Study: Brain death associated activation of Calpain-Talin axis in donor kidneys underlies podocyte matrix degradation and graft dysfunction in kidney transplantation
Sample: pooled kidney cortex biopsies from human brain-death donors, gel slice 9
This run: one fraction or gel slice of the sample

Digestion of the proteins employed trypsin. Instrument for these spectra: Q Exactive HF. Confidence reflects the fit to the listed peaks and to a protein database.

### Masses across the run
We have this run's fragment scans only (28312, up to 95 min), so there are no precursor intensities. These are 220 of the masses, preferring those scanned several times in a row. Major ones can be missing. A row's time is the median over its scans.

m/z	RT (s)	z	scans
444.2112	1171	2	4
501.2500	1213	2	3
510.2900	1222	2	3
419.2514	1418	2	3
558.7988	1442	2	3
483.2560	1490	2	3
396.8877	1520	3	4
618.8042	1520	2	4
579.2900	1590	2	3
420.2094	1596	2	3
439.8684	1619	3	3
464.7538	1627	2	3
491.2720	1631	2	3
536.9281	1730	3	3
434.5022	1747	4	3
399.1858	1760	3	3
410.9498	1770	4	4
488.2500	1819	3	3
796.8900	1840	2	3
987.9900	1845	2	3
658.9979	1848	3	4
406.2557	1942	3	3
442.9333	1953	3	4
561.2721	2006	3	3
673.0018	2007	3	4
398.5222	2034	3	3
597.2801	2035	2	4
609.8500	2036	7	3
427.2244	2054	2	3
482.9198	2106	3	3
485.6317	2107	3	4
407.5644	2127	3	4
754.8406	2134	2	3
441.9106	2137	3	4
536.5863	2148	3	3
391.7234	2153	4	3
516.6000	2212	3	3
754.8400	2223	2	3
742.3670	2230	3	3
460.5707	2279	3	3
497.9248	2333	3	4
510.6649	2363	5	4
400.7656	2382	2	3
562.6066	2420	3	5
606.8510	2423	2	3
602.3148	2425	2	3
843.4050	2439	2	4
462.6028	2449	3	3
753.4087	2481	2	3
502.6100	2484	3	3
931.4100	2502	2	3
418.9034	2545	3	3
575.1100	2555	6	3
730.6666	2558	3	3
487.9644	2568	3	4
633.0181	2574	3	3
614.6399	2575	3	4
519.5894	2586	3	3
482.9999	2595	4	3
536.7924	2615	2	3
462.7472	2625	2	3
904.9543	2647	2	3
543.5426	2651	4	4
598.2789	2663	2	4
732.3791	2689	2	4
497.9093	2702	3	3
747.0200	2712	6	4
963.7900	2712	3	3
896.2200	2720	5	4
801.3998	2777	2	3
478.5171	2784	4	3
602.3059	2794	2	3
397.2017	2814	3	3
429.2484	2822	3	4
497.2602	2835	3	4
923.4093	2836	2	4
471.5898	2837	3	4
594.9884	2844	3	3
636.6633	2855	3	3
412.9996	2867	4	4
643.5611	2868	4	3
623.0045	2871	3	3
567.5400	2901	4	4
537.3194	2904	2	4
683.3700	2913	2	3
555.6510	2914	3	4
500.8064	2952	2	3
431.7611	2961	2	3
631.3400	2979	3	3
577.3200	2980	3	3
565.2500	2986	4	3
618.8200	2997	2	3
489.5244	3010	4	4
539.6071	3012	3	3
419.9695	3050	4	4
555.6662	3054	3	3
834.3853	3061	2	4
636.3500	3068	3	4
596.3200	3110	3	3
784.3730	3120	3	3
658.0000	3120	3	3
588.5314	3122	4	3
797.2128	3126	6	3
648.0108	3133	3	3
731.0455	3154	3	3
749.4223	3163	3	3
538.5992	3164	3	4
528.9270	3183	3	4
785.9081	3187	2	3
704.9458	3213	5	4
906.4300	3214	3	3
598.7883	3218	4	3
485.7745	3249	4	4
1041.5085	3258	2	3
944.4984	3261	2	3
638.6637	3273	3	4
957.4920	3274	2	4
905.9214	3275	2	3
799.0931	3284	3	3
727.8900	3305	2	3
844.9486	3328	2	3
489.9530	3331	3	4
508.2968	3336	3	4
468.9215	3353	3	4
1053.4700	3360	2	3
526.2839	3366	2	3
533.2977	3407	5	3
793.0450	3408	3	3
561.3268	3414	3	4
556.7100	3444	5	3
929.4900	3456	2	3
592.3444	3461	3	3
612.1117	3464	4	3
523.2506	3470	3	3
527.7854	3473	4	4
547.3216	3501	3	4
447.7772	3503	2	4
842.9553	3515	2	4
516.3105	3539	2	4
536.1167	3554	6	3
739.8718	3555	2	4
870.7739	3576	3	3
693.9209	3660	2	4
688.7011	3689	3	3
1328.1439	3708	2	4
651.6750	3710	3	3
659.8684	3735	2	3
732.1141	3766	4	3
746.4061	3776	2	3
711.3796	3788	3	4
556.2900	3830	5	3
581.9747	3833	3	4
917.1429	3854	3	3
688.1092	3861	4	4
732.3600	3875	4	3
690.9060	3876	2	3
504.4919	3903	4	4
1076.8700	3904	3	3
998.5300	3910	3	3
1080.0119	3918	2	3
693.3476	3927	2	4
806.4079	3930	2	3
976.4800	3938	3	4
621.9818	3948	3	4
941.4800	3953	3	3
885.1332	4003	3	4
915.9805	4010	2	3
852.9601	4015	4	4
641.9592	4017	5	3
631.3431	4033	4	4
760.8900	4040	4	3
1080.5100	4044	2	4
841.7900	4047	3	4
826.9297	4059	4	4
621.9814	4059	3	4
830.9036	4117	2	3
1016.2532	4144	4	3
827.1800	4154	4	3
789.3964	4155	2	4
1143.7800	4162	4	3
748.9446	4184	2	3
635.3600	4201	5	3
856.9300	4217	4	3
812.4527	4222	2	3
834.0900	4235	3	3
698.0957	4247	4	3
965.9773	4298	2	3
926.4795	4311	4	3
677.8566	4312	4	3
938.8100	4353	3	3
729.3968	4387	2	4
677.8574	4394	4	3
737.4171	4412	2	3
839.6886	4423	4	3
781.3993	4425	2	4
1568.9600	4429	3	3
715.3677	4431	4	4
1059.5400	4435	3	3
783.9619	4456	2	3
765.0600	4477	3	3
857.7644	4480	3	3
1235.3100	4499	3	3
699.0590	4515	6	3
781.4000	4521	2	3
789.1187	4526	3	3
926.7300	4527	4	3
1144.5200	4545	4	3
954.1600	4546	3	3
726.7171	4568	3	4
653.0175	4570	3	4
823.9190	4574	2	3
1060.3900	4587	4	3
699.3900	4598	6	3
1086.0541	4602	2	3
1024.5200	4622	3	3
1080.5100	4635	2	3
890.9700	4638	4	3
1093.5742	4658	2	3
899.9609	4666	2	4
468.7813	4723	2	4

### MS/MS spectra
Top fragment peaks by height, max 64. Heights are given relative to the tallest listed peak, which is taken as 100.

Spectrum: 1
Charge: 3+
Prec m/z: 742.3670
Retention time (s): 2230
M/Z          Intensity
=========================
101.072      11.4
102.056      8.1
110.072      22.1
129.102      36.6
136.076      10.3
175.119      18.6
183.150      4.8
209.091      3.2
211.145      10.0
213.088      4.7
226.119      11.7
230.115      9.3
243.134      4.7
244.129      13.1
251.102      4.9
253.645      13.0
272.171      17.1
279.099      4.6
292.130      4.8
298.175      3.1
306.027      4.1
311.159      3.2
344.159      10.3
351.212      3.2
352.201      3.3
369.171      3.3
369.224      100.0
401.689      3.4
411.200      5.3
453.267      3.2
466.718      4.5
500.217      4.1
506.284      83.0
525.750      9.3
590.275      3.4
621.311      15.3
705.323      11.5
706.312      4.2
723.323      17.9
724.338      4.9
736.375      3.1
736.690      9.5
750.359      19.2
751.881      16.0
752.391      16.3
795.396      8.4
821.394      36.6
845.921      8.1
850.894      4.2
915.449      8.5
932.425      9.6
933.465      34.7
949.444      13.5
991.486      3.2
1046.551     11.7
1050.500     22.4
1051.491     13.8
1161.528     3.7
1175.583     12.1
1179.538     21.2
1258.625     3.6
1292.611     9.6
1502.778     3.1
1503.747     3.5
Ions assigned:
175.119	y1 +R
272.171	y2 +P
369.224	y3 +P
506.284	y4 +H
253.645	y4++
621.311	y5 +D
311.159	y5++
750.359	y6 +E
821.394	y7 +A
411.200	y7++
949.444	y8 +Q
1050.500	y9 +T
525.750	y9++
1179.538	y10 +E
590.275	y10++
1292.611	y11 +L
1502.778	y13 +PL
751.881	y13++
795.396	y14++ +S
845.921	y15++ +T
991.486	y17++ +YQ
244.129	b2 +KD
723.323	b6
933.465	b8 +PL
1046.551	b9 +L
1175.583	b10 +E
351.212	y3-H2O
352.201	y3-NH3
932.425	y8-NH3
466.718	y8-NH3++
1161.528	y10-H2O
226.119	b2-H2O
705.323	b6-H2O
706.312	b6-NH3
401.689	b7-H2O++
915.449	b8-H2O
1258.625	b11-H2O
736.690	prec-NH3+++
183.150	internal-PL-CO
211.145	internal-PL
230.115	internal-QT
243.134	internal-LE
251.102	internal-DY-CO
279.099	internal-DY
292.130	internal-YQ
298.175	internal-SPL
101.072	imm(Q)
102.056	imm(E)
110.072	imm(H)
136.076	imm(Y)
Peptide call: KDYQTSPLLETQAEDHPPR, very high, 99%
Protein: Scinderin (SCIN, Q9Y6U3)

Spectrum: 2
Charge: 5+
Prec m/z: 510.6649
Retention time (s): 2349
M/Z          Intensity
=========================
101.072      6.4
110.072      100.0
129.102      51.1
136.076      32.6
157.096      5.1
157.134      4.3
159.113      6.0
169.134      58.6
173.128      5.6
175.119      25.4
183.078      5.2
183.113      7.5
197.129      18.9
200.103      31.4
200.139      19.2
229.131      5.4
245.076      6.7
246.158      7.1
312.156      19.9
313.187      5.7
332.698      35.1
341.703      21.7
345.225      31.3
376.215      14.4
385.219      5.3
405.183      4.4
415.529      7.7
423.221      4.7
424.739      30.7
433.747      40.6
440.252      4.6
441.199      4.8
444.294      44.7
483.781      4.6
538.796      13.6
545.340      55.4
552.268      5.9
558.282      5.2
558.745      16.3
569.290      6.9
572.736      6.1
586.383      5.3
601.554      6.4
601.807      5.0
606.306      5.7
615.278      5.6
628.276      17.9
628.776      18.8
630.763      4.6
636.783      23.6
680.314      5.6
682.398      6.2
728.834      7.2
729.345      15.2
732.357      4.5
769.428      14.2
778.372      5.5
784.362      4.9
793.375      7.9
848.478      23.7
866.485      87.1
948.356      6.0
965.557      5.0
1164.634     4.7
Ions assigned:
175.119	y1 +R
246.158	y2 +A
345.225	y3 +V
444.294	y4 +V
545.340	y5 +T
682.398	y6 +H
341.703	y6++
769.428	y7 +S
385.219	y7++
866.485	y8 +P
433.747	y8++
965.557	y9 +V
1164.634	y11 +AQ
440.252	b4
569.290	b5 +E
732.357	b6 +Y
636.783	b10++
728.834	b12++ +LA
229.131	y2-NH3
332.698	y6-H2O++
376.215	y7-H2O++
848.478	y8-H2O
424.739	y8-H2O++
538.796	y10-NH3++
423.221	b4-NH3
552.268	b5-NH3
628.276	b10-NH3++
784.362	b13-NH3++
169.134	internal-PV-CO
197.129	internal-PV
200.103	internal-AQ
245.076	internal-DE
312.156	internal-PVD
313.187	internal-LAQ
441.199	internal-PVDE
101.072	imm(Q)
110.072	imm(H)
136.076	imm(Y)
628.776	b10-NH3++ iso1
Peptide call: KPVDEYKDC(+57.02)HLAQVPSHTVVAR, very high, 99%
Protein: Serotransferrin (TF, P02787)

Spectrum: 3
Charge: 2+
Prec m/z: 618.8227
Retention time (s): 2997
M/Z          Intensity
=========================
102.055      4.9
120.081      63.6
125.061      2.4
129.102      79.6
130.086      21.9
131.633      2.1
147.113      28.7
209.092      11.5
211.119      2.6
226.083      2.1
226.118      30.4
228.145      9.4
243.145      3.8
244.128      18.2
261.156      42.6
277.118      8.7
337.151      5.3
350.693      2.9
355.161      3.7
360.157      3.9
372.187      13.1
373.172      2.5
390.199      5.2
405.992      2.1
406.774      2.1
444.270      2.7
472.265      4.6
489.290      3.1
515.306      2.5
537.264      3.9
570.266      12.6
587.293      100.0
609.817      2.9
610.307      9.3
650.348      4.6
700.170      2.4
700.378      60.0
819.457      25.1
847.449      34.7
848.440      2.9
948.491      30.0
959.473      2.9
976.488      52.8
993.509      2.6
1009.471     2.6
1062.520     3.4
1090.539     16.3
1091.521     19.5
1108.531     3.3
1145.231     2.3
Ions assigned:
147.113	y1 +K
261.156	y2 +N
390.199	y3 +E
537.264	y4 +F
650.348	y5 +L
228.145	b2 +RA
472.265	b4 +PF
587.293	b5 +D
700.378	b6 +L
350.693	b6++
847.449	b7 +F
976.488	b8 +E
1090.539	b9 +N
129.102	y1-H2O
130.086	y1-NH3
243.145	y2-H2O
244.128	y2-NH3
372.187	y3-H2O
373.172	y3-NH3
1062.520	y9-H2O
211.119	b2-NH3
570.266	b5-NH3
959.473	b8-NH3
444.270	a4
819.457	a7
948.491	a8
609.817	prec-H2O++
610.307	prec-NH3++
277.118	internal-FE
360.157	internal-PFD
102.055	imm(E)
120.081	imm(F)
Peptide call: RAPFDLFENK, very high, 99%
Protein: Heat shock protein HSP 90-beta (HSP90AB1, P08238) (or a close relative)

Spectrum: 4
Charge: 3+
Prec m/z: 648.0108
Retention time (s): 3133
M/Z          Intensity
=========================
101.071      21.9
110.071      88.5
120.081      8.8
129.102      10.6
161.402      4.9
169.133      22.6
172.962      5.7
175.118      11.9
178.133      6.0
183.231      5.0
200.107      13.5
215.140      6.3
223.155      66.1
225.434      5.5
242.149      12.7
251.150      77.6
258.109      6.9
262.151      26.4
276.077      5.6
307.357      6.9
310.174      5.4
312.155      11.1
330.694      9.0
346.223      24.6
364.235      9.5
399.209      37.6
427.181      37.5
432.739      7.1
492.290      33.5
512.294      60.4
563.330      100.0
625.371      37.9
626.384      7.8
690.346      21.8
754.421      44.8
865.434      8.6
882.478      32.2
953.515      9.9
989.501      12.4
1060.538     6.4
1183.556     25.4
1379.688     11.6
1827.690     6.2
Ions assigned:
175.118	y1 +R
262.151	y2 +S
399.209	y3 +H
200.107	y3++
512.294	y4 +L
625.371	y5 +I
754.421	y6 +E
882.478	y7 +Q
953.515	y8 +A
1183.556	y10 +DD
1379.688	y12 +PV
690.346	y12++
251.150	b2 +HL
364.235	b3 +L
492.290	b4 +Q
563.330	b5 +A
330.694	b6++ +P
989.501	b9 +VDD
1060.538	b10 +A
432.739	y7-H2O++
346.223	b3-H2O
223.155	a2
242.149	internal-LQ
258.109	internal-QE
312.155	internal-PVD
427.181	internal-PVDD
101.071	imm(Q)
110.071	imm(H)
Peptide call: HLLQAPVDDAQEILHSR, very high, 99%
Protein: Protein transport protein Sec23A (SEC23A, Q15436)

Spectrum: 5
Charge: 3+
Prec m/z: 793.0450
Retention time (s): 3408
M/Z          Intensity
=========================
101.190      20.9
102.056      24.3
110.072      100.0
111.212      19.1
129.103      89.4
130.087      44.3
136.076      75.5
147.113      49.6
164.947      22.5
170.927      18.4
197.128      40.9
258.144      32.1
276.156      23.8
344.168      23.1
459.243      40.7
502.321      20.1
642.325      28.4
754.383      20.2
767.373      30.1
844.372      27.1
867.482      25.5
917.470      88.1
Ions assigned:
147.113	y1 +K
276.156	y2 +E
502.321	y4 +LL
917.470	y7 +HYD
459.243	y7++
767.373	y12++
197.128	b2 +(+26.02)-VA
344.168	b3 +M(+15.99)
844.372	b7
129.103	y1-H2O
130.087	y1-NH3
258.144	y2-H2O
102.056	imm(E)
110.072	imm(H)
136.076	imm(Y)
Peptide call: (+26.02)-VAM(+15.99)SHFEPNEYIHYDLLEK, low, 40%; else something else, low, 60%
Protein: Aconitate hydratase, mitochondrial (ACO2, Q99798), if the peptide is right

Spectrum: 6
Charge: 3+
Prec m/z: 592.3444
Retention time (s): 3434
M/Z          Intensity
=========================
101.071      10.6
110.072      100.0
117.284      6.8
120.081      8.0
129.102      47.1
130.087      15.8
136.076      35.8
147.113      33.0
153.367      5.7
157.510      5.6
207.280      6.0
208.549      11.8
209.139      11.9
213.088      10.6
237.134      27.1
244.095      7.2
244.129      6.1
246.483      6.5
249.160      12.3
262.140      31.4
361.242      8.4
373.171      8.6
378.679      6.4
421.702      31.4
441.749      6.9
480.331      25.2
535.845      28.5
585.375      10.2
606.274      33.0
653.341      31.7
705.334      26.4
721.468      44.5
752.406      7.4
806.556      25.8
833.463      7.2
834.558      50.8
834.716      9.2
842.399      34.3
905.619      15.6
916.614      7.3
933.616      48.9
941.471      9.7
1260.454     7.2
Ions assigned:
147.113	y1 +K
262.140	y2 +D
606.274	y5 +SQE
705.334	y6 +V
842.399	y7 +H
421.702	y7++
941.471	y8 +V
480.331	b4
721.468	b6 +LQ
361.242	b6++
834.558	b7 +L
933.616	b8 +V
535.845	b9++ +H
585.375	b10++ +V
129.102	y1-H2O
130.087	y1-NH3
244.129	y2-H2O
373.171	y3-H2O
237.134	b2-NH3
916.614	b8-NH3
806.556	a7
101.071	imm(Q)
110.072	imm(H)
Peptide call: RPLILQLVHVSQEDK, very high, 99%
Protein: Dynamin-1-like protein (DNM1L, O00429)

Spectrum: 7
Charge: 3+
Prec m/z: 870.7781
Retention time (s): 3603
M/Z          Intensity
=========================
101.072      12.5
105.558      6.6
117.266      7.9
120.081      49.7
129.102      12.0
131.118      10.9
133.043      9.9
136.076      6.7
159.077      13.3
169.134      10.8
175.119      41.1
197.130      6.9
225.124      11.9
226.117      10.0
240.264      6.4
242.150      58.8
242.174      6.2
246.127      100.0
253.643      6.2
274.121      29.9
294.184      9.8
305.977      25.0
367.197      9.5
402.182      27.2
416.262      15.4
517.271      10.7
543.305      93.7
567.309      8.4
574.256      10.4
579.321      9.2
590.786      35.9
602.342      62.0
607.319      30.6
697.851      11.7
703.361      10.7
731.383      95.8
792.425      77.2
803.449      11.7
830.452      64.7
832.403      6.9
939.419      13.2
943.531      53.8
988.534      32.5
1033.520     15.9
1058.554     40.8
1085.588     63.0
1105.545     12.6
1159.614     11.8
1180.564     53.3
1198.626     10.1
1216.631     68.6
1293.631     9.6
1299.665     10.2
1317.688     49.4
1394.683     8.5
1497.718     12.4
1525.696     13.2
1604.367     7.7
Ions assigned:
175.119	y1 +R
416.262	y3 +QL
602.342	y4 +W
731.383	y5 +E
830.452	y6 +V
943.531	y7 +L
1058.554	y8 +D
1159.614	y9 +T
1216.631	y10 +G
1317.688	y11 +T
242.150	b2 +LQ
607.319	b5 +VEH
803.449	b7 +PV
1033.520	b9 +TE
517.271	b9++
1180.564	b10 +M(+15.99)
590.786	b10++
1293.631	b11 +I
1394.683	b12 +T
697.851	b12++
1198.626	y10-H2O
1299.665	y11-H2O
225.124	b2-NH3
579.321	a5
159.077	internal-TG
169.134	internal-PV-CO
197.130	internal-PV
574.256	internal-PVTEM(+15.99)
101.072	imm(Q)
Peptide call: LQVEHPVTEM(+15.99)ITGTDLVEWQLR, very high, 99%
Protein: Methylcrotonoyl-CoA carboxylase subunit alpha, mitochondrial (MCCC1, Q96RQ3)
Likely interfering peptide: C(+57.02)LQSGTLFRDEAFPPVPQSLGYK [z=3] - b2 274.121, y3 367.197, b3 402.182, y5 567.309, y7 792.425

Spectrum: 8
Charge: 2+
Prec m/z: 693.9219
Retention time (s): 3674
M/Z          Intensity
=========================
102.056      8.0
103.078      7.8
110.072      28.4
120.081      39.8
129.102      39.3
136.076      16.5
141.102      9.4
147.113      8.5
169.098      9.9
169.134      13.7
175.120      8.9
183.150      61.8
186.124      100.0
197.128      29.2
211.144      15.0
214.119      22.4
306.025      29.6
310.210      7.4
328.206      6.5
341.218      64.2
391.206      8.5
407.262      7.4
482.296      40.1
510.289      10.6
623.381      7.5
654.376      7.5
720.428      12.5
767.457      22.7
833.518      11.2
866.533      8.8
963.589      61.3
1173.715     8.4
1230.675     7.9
Ions assigned:
147.113	y1 +K
341.218	y3 +PP
654.376	y6 +AEL
767.457	y7 +I
866.533	y8 +V
963.589	y9 +P
482.296	y9++
1173.715	y11 +PL
214.119	b2 +NV
129.102	y1-H2O
186.124	a2
169.134	internal-VP-CO
183.150	internal-PL-CO
197.128	internal-VP
211.144	internal-PL
310.210	internal-VPL
407.262	internal-VPLP
510.289	internal-PVIAE
102.056	imm(E)
Peptide call: NVPLPVIAELPPK, very high, 99%
Protein: Immunoglobulin heavy constant mu (IGHM, P01871) (or a close relative)

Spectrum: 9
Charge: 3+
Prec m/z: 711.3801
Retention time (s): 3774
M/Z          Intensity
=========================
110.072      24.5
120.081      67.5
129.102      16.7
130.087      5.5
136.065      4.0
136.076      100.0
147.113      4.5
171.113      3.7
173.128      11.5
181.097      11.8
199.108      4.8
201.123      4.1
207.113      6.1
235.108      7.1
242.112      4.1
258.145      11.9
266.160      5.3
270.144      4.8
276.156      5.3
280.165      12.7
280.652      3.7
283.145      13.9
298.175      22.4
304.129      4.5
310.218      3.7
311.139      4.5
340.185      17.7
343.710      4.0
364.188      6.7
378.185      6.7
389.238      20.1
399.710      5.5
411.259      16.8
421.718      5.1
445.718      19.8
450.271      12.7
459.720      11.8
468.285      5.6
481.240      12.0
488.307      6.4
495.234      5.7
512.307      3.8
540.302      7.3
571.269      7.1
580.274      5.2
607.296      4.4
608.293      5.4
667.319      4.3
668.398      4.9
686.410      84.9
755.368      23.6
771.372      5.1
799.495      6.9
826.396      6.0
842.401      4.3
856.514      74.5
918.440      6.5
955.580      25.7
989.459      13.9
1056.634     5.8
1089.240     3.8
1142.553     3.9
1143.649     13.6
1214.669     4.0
Ions assigned:
147.113	y1 +K
276.156	y2 +E
389.238	y3 +L
488.307	y4 +V
686.410	y6 +PT
343.710	y6++
799.495	y7 +L
856.514	y8 +G
955.580	y9 +V
1056.634	y10 +T
1143.649	y11 +S
266.160	b2 +HK
608.293	b6
755.368	b7 +F
378.185	b7++
918.440	b8 +Y
459.720	b8++
989.459	b9 +A
495.234	b9++
667.319	b13++
129.102	y1-H2O
130.087	y1-NH3
258.145	y2-H2O
668.398	y6-H2O
580.274	b11-H2O++
171.113	internal-GL
173.128	internal-TV-CO
181.097	internal-PT-H2O
199.108	internal-PT
201.123	internal-TV
207.113	internal-YA-CO
235.108	internal-YA
280.165	internal-PTV-H2O
283.145	internal-FY-CO
298.175	internal-PTV
311.139	internal-FY
411.259	internal-LPTV
540.302	internal-PTVLE
110.072	imm(H)
120.081	imm(F)
136.076	imm(Y)
Peptide call: HKGGPMFYASTVGLPTVLEK, very high, 99%
Protein: Peroxisomal bifunctional enzyme (EHHADH, Q08426)

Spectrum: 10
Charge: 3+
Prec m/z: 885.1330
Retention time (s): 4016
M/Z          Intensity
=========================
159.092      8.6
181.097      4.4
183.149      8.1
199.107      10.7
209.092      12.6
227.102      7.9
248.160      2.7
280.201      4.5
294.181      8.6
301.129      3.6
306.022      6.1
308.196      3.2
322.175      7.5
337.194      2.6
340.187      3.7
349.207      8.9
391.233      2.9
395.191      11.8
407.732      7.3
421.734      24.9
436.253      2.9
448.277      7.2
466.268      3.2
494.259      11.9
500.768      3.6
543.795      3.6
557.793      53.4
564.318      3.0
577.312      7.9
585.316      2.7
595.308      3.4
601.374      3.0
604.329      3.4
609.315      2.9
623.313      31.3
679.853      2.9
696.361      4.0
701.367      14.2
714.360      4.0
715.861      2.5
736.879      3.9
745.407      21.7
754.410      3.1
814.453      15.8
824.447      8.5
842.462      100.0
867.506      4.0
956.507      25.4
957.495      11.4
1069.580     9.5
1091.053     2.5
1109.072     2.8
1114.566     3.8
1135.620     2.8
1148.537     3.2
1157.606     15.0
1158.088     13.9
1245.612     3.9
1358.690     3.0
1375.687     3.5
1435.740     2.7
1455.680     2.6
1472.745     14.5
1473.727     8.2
Ions assigned:
248.160	y2 +TK
349.207	y3 +T
448.277	y4 +V
577.312	y5 +E
745.407	y7 +PA
842.462	y8 +P
421.734	y8++
956.507	y9 +N
1069.580	y10 +L
1109.072	y19++
1157.606	y20++ +P
227.102	b2 +EP
340.187	b3 +L
824.447	y8-H2O
209.092	b2-H2O
322.175	b3-H2O
1135.620	b10-H2O
1435.740	b12-H2O
1245.612	b22-NH3++
199.107	a2
301.129	internal-WN
308.196	internal-PLP
395.191	internal-PPAE
436.253	internal-PPIQ
494.259	internal-PPAEV
595.308	internal-PPAEVT
701.367	internal-PPIQQH
159.092	imm(W)
Peptide call: EPLPPIQQHIWNMLNPPAEVTTK, very high, 99%
Protein: X-ray repair cross-complementing protein 5 (XRCC5, P13010)

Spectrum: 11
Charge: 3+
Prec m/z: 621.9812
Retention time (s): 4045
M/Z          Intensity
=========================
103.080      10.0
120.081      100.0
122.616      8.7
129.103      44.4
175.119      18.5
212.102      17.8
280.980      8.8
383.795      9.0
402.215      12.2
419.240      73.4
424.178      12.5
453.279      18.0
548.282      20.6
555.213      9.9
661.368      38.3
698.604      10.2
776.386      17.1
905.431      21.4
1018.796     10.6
Ions assigned:
175.119	y1 +R
419.240	y3 +PF
548.282	y4 +E
661.368	y5 +L
776.386	y6 +D
905.431	y7 +E
453.279	b4
402.215	y3-NH3
212.102	internal-PN
424.178	internal-PNPD
120.081	imm(F)
Peptide call: KIPNPDFFEDLEPFR, very high, 99%
Protein: Calnexin (CANX, P27824)

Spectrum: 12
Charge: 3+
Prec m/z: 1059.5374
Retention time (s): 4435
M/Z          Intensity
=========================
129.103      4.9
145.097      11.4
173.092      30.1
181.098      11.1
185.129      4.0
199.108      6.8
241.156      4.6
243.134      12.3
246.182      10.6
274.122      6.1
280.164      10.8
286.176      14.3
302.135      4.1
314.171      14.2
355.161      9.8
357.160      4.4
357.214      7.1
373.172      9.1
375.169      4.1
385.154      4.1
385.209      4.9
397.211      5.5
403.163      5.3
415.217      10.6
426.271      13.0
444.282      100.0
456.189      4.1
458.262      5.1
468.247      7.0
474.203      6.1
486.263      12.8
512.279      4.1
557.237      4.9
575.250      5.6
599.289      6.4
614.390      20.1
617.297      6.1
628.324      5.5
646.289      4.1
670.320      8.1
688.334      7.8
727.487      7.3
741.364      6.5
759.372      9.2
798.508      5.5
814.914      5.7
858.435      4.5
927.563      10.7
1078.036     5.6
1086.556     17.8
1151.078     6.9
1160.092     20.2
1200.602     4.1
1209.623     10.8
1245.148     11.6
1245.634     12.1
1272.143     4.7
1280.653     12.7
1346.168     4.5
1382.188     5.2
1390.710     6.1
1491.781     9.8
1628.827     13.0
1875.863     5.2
Ions assigned:
246.182	y2 +VK
444.282	y4 +PT
614.390	y6 +GL
798.508	y8 +AL
927.563	y9 +E
1390.710	y13
1491.781	y14 +T
1628.827	y15 +H
814.914	y15++
1086.556	y21++
1160.092	y22++ +F
1209.623	y23++ +V
1245.148	y24++ +A
1280.653	y25++ +A
1346.168	y26++ +M
173.092	b2 +TA
286.176	b3 +I
415.217	b4 +E
486.263	b5 +A
617.297	b6 +M
688.334	b7 +A
759.372	b8 +A
858.435	b9 +V
129.103	y1-H2O
426.271	y4-H2O
1078.036	y21-NH3++
1151.078	y22-H2O++
1200.602	y23-H2O++
1272.143	y25-NH3++
397.211	b4-H2O
468.247	b5-H2O
599.289	b6-H2O
670.320	b7-H2O
741.364	b8-H2O
145.097	a2
458.262	a5
181.098	internal-PT-H2O
185.129	internal-AI
199.108	internal-PT
243.134	internal-IE
274.122	internal-AMA
314.171	internal-AIE
385.209	internal-AIEA
403.163	internal-EAMA
Peptide call: TAIEAMAAVFGGTQSLHTNSFDEALGLPTVK, very high, 99%
Protein: Methylmalonyl-CoA mutase, mitochondrial (MMUT, P22033)

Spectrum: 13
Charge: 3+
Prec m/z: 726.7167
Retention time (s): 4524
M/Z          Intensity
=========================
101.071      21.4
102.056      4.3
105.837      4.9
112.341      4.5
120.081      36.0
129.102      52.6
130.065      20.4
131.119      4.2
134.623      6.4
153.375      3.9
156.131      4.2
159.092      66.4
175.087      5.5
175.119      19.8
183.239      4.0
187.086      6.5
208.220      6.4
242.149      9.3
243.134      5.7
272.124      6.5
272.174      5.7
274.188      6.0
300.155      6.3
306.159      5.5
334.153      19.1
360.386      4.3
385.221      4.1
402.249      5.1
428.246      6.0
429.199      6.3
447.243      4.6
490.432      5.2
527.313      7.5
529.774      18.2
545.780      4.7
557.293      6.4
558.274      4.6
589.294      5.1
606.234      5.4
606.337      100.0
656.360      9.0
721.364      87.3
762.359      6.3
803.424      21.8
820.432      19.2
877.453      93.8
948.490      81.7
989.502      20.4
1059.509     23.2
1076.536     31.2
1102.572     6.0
Ions assigned:
175.119	y1 +R
274.188	y2 +V
402.249	y3 +Q
606.337	y5 +GF
721.364	y6 +D
820.432	y7 +V
877.453	y8 +G
948.490	y9 +A
1076.536	y10 +Q
527.313	b5
656.360	b6 +E
803.424	b7 +F
989.502	b8 +W
385.221	y3-NH3
1059.509	y10-NH3
529.774	y10-H2O++
242.149	internal-LQ
243.134	internal-LE
272.124	internal-GVD
300.155	internal-DAL
306.159	internal-FW-CO
334.153	internal-FW
429.199	internal-DALE
101.071	imm(Q)
102.056	imm(E)
120.081	imm(F)
159.092	imm(W)
Peptide call: VKDALEFWLQAGVDGFQVR, very high, 99%
Protein: Amino acid transporter heavy chain SLC3A2 (SLC3A2, P08195)

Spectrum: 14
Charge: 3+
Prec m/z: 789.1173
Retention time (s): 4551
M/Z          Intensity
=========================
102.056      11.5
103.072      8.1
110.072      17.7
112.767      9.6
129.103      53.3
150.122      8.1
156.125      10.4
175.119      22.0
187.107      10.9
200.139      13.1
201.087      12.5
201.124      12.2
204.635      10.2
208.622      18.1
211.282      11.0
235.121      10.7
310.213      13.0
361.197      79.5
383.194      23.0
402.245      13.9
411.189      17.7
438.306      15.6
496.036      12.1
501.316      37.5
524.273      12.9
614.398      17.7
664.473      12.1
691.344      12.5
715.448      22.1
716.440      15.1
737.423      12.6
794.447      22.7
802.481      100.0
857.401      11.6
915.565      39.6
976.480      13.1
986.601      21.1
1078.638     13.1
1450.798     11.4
Ions assigned:
175.119	y1 +R
402.245	y3 +LN
501.316	y4 +V
614.398	y5 +L
715.448	y6 +T
802.481	y7 +S
915.565	y8 +L
986.601	y9 +A
438.306	b4
664.473	b6 +II
1078.638	b10
1450.798	b14
201.087	internal-AE
201.124	internal-LS
310.213	internal-PLV
102.056	imm(E)
Peptide call: KPLVIIAEDVDGEALSTLVLNR, very high, 99%
Protein: 60 kDa heat shock protein, mitochondrial (HSPD1, P10809)

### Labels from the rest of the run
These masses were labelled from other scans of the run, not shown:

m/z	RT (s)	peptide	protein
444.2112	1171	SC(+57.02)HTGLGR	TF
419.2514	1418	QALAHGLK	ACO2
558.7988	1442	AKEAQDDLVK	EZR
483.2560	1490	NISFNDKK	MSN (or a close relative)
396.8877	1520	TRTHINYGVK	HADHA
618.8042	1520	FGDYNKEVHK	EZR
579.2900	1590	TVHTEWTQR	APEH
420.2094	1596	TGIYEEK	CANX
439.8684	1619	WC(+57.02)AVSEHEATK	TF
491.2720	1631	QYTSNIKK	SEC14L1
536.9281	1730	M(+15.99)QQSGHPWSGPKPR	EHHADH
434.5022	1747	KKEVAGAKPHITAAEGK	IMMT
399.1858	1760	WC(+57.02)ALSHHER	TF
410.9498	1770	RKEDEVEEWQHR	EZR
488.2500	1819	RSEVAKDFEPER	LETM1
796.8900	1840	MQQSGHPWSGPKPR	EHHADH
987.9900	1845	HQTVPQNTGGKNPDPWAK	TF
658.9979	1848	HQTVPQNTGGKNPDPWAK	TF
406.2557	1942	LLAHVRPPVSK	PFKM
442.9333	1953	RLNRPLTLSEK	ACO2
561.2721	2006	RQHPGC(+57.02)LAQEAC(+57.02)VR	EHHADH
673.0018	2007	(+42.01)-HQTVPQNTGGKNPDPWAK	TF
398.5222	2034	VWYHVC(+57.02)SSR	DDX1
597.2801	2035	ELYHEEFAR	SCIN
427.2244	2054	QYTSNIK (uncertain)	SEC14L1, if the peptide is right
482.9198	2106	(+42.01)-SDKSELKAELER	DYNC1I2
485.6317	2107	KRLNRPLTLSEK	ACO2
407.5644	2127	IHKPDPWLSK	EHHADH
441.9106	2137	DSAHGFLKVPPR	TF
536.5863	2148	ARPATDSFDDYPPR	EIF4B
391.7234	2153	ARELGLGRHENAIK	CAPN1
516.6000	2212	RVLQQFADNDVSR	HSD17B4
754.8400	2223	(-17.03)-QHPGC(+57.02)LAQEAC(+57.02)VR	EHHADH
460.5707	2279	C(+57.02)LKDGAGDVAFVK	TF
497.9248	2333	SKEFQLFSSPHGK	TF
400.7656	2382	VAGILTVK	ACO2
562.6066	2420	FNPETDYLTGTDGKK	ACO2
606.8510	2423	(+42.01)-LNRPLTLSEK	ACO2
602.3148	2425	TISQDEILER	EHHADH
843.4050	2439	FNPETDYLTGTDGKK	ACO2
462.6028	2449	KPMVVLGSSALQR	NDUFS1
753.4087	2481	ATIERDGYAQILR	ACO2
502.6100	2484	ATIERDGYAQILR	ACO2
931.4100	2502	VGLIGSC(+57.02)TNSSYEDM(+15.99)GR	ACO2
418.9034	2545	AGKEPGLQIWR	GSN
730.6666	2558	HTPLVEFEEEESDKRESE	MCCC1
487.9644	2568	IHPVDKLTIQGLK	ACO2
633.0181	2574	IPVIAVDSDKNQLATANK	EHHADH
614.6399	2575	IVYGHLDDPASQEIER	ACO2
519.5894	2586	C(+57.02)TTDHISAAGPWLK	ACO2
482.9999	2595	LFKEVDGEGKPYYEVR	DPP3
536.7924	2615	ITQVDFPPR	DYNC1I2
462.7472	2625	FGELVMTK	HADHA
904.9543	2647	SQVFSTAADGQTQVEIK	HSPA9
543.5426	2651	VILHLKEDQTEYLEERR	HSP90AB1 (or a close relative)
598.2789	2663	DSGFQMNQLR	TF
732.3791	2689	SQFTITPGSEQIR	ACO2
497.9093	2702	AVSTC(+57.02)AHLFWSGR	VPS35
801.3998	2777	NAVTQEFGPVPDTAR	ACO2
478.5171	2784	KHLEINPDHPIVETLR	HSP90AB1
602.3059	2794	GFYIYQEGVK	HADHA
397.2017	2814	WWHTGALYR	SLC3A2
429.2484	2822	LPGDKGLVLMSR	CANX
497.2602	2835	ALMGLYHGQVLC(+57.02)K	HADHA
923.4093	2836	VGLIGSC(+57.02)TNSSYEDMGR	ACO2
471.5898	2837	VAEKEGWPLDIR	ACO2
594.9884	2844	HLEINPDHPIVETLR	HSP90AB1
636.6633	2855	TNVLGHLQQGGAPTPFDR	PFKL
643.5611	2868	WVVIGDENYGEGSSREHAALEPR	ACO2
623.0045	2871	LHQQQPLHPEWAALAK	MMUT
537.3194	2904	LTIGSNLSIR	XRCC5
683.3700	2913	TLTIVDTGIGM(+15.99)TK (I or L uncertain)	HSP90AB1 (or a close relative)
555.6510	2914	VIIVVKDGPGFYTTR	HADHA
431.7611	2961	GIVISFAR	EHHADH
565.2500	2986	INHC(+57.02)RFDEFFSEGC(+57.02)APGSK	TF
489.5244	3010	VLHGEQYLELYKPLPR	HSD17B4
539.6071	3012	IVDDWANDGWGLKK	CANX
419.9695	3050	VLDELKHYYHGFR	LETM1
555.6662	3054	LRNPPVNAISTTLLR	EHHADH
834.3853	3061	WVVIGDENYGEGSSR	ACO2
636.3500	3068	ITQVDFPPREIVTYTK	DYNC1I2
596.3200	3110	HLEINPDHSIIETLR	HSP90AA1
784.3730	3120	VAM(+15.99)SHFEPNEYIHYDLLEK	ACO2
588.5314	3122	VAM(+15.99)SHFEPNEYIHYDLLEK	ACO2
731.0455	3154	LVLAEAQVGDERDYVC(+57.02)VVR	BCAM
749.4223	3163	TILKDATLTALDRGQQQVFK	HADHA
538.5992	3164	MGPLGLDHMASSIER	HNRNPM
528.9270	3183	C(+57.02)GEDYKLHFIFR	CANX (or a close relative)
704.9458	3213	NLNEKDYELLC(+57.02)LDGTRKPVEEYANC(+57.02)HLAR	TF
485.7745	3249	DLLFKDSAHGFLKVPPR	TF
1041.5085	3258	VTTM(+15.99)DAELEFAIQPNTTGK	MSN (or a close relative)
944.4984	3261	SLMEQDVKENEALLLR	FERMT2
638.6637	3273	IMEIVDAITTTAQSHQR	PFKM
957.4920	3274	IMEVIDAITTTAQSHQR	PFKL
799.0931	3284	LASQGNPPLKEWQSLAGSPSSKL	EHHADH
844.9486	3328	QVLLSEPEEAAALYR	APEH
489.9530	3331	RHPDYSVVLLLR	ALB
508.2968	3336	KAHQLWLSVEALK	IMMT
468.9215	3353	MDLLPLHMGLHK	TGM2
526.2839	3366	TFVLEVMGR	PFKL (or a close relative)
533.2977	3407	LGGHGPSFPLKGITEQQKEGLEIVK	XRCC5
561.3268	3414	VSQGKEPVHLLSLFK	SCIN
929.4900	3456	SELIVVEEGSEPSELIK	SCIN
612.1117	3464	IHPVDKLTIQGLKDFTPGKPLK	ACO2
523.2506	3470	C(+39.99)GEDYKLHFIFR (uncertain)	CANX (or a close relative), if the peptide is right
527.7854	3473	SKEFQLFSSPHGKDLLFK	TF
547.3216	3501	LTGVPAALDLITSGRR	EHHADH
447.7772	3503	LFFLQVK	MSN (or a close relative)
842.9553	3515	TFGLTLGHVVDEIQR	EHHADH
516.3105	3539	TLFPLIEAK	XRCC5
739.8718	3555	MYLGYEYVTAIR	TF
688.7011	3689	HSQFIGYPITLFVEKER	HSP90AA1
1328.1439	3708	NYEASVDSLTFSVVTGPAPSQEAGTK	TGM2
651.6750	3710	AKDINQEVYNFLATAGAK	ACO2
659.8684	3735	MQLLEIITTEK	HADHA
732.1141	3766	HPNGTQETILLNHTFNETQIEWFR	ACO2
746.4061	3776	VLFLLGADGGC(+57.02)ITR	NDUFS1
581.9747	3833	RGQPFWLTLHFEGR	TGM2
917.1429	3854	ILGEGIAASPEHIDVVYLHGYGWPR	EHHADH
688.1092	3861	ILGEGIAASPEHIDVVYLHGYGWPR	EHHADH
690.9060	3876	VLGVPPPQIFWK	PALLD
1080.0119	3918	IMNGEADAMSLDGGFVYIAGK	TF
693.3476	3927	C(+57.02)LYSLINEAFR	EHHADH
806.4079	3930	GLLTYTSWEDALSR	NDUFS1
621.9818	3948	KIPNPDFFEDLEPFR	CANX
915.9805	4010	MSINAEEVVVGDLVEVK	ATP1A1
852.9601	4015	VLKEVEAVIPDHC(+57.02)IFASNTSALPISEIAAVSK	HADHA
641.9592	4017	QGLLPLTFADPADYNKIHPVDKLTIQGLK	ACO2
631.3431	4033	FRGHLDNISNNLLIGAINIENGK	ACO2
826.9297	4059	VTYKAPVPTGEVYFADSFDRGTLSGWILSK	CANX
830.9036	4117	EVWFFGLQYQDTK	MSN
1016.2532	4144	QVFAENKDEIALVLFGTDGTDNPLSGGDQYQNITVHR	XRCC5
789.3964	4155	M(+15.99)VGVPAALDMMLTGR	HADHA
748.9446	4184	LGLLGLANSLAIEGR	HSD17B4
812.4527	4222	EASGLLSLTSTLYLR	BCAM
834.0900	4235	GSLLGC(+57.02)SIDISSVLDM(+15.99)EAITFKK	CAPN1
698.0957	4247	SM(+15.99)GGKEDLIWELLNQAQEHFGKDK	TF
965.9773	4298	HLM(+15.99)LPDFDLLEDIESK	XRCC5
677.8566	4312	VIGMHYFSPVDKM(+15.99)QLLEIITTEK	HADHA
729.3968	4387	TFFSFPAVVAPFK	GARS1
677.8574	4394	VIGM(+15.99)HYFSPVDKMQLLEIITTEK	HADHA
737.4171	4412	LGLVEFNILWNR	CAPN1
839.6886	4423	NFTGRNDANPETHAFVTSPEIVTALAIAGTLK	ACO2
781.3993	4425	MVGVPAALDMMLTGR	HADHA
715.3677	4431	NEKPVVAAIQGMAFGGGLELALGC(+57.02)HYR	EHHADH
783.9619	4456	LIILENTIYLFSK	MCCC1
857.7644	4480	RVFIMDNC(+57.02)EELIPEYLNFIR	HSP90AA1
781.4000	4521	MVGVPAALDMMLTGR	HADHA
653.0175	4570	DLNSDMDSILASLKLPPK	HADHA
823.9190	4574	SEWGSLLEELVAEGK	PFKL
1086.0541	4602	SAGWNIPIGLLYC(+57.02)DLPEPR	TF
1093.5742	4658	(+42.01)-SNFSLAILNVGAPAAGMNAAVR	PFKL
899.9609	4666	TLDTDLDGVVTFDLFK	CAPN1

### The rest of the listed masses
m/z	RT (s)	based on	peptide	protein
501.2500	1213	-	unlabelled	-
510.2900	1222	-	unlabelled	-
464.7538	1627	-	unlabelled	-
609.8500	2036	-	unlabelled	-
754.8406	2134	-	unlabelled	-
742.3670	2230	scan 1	KDYQTSPLLETQAEDHPPR	SCIN
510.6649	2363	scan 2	KPVDEYKDC(+57.02)HLAQVPSHTVVAR	TF
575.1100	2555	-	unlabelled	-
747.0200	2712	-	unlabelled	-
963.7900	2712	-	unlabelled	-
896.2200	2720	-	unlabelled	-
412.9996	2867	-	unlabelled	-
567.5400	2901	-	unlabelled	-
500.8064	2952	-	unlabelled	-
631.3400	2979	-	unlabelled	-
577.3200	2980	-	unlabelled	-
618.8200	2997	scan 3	RAPFDLFENK	HSP90AB1 (or a close relative)
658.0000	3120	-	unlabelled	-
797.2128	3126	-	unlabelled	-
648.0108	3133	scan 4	HLLQAPVDDAQEILHSR	SEC23A
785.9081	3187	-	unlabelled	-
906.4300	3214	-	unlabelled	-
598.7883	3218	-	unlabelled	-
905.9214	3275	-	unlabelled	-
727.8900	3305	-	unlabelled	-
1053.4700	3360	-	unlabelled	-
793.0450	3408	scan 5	(+26.02)-VAM(+15.99)SHFEPNEYIHYDLLEK (only a guess)	ACO2, if the peptide is right
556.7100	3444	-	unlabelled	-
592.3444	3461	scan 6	RPLILQLVHVSQEDK	DNM1L
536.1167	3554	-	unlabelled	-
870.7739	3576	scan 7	LQVEHPVTEM(+15.99)ITGTDLVEWQLR	MCCC1
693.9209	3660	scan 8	NVPLPVIAELPPK	IGHM (or a close relative)
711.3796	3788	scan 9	HKGGPMFYASTVGLPTVLEK	EHHADH
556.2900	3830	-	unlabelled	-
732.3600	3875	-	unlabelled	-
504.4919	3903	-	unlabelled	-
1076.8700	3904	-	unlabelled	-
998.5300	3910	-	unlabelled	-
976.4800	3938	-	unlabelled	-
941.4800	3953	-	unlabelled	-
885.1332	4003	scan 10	EPLPPIQQHIWNMLNPPAEVTTK	XRCC5
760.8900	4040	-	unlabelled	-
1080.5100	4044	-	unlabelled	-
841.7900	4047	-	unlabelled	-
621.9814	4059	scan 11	KIPNPDFFEDLEPFR	CANX
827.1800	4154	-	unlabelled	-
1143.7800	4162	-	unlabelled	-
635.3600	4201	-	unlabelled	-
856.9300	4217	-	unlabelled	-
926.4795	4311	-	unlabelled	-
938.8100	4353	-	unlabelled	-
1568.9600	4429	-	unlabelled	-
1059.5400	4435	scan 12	TAIEAMAAVFGGTQSLHTNSFDEALGLPTVK	MMUT
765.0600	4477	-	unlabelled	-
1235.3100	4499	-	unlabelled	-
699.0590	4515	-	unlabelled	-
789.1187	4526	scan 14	KPLVIIAEDVDGEALSTLVLNR	HSPD1
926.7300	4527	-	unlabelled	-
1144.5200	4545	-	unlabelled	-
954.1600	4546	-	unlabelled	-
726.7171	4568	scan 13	VKDALEFWLQAGVDGFQVR	SLC3A2
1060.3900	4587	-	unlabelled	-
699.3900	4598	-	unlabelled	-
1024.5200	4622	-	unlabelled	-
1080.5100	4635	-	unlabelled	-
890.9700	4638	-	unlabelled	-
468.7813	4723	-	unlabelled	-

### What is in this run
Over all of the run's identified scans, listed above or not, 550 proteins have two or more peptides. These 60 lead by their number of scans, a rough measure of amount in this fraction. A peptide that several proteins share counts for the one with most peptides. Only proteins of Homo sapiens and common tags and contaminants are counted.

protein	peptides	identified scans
Trifunctional enzyme subunit alpha, mitochondrial (HADHA, P40939)	77	276
Aconitate hydratase, mitochondrial (ACO2, Q99798)	64	263
Serotransferrin (TF, P02787)	69	182
Peroxisomal bifunctional enzyme (EHHADH, Q08426)	70	179
ATP-dependent 6-phosphofructokinase, liver type (PFKL, P17858)	47	111
Ezrin (EZR, P15311)	52	110
Heat shock protein HSP 90-beta (HSP90AB1, P08238)	42	95
X-ray repair cross-complementing protein 5 (XRCC5, P13010)	50	94
Calnexin (CANX, P27824)	36	93
Moesin (MSN, P26038)	45	82
Calpain-1 catalytic subunit (CAPN1, P07384)	46	81
Vacuolar protein sorting-associated protein 35 (VPS35, Q96QK1)	50	80
MICOS complex subunit MIC60 (IMMT, Q16891)	49	80
NADH-ubiquinone oxidoreductase 75 kDa subunit, mitochondrial (NDUFS1, P28331)	38	78
Methylmalonyl-CoA mutase, mitochondrial (MMUT, P22033)	47	75
Caldesmon (CALD1, Q05682)	46	73
Heterogeneous nuclear ribonucleoprotein M (HNRNPM, P52272)	47	71
Albumin (ALB, P02768)	45	70
Scinderin (SCIN, Q9Y6U3)	40	68
Mitochondrial inner membrane m-AAA protease component AFG3L2 (AFG3L2, Q9Y4W6)	49	65
Protein-glutamine gamma-glutamyltransferase 2 (TGM2, P21980)	34	63
Peroxisomal multifunctional enzyme type 2 (HSD17B4, P51659)	36	61
Sodium/potassium-transporting ATPase subunit alpha-1 (ATP1A1, P05023)	44	60
Dynamin-1-like protein (DNM1L, O00429)	40	55
ATP-dependent 6-phosphofructokinase, muscle type (PFKM, P08237)	35	54
Junction plakoglobin (JUP, P14923)	33	54
Vesicle-fusing ATPase (NSF, P46459)	41	52
Heat shock protein HSP 90-alpha (HSP90AA1, P07900)	32	51
Carnitine O-palmitoyltransferase 1, liver isoform (CPT1A, P50416)	32	49
Methylcrotonoyl-CoA carboxylase subunit alpha, mitochondrial (MCCC1, Q96RQ3)	32	47
Acylamino-acid-releasing enzyme (APEH, P13798)	31	46
Acyl-CoA dehydrogenase family member 11 (ACAD11, Q709F0)	34	45
ATP-dependent 6-phosphofructokinase, platelet type (PFKP, Q01813)	32	45
Gelsolin (GSN, P06396)	30	42
Mitochondrial proton/calcium exchanger protein (LETM1, O95202)	27	42
Dipeptidyl peptidase 3 (DPP3, Q9NY33)	33	40
Protein transport protein Sec23A (SEC23A, Q15436)	30	40
Basal cell adhesion molecule (BCAM, P50895)	22	40
CD2-associated protein (CD2AP, Q9Y5K6)	32	38
Calpain-2 catalytic subunit (CAPN2, P17655)	30	38
Glycine--tRNA ligase (GARS1, P41250)	29	38
Amino acid transporter heavy chain SLC3A2 (SLC3A2, P08195)	21	38
Palladin (PALLD, Q8WX93)	30	37
Threonine--tRNA ligase 1, cytoplasmic (TARS1, P26639)	33	36
Epidermal growth factor receptor kinase substrate 8-like protein 2 (EPS8L2, Q9H6S3)	29	36
Coagulation factor XIII A chain (F13A1, P00488)	29	35
Radixin (RDX, P35241)	28	34
Prelamin-A/C (LMNA, P02545)	32	33
Long-chain-fatty-acid--CoA ligase 1 (ACSL1, P33121)	26	33
Eukaryotic translation initiation factor 4B (EIF4B, P23588)	26	32
Elongation factor G, mitochondrial (GFM1, Q96RP9)	26	32
Protein disulfide-isomerase A4 (PDIA4, P13667)	27	31
ATP-dependent RNA helicase DDX1 (DDX1, Q92499)	25	31
Ribosomal protein S6 kinase alpha-1 (RPS6KA1, Q15418)	26	30
Clathrin heavy chain 1 (CLTC, Q00610)	26	28
Polyribonucleotide nucleotidyltransferase 1, mitochondrial (PNPT1, Q8TCS8)	24	28
Fermitin family homolog 2 (FERMT2, Q96AC1)	22	28
Propionyl-CoA carboxylase alpha chain, mitochondrial (PCCA, P05165)	24	27
Actin, cytoplasmic 2 (ACTG1, P63261) (or a close relative)	18	27
Decorin (DCN, P07585)	18	27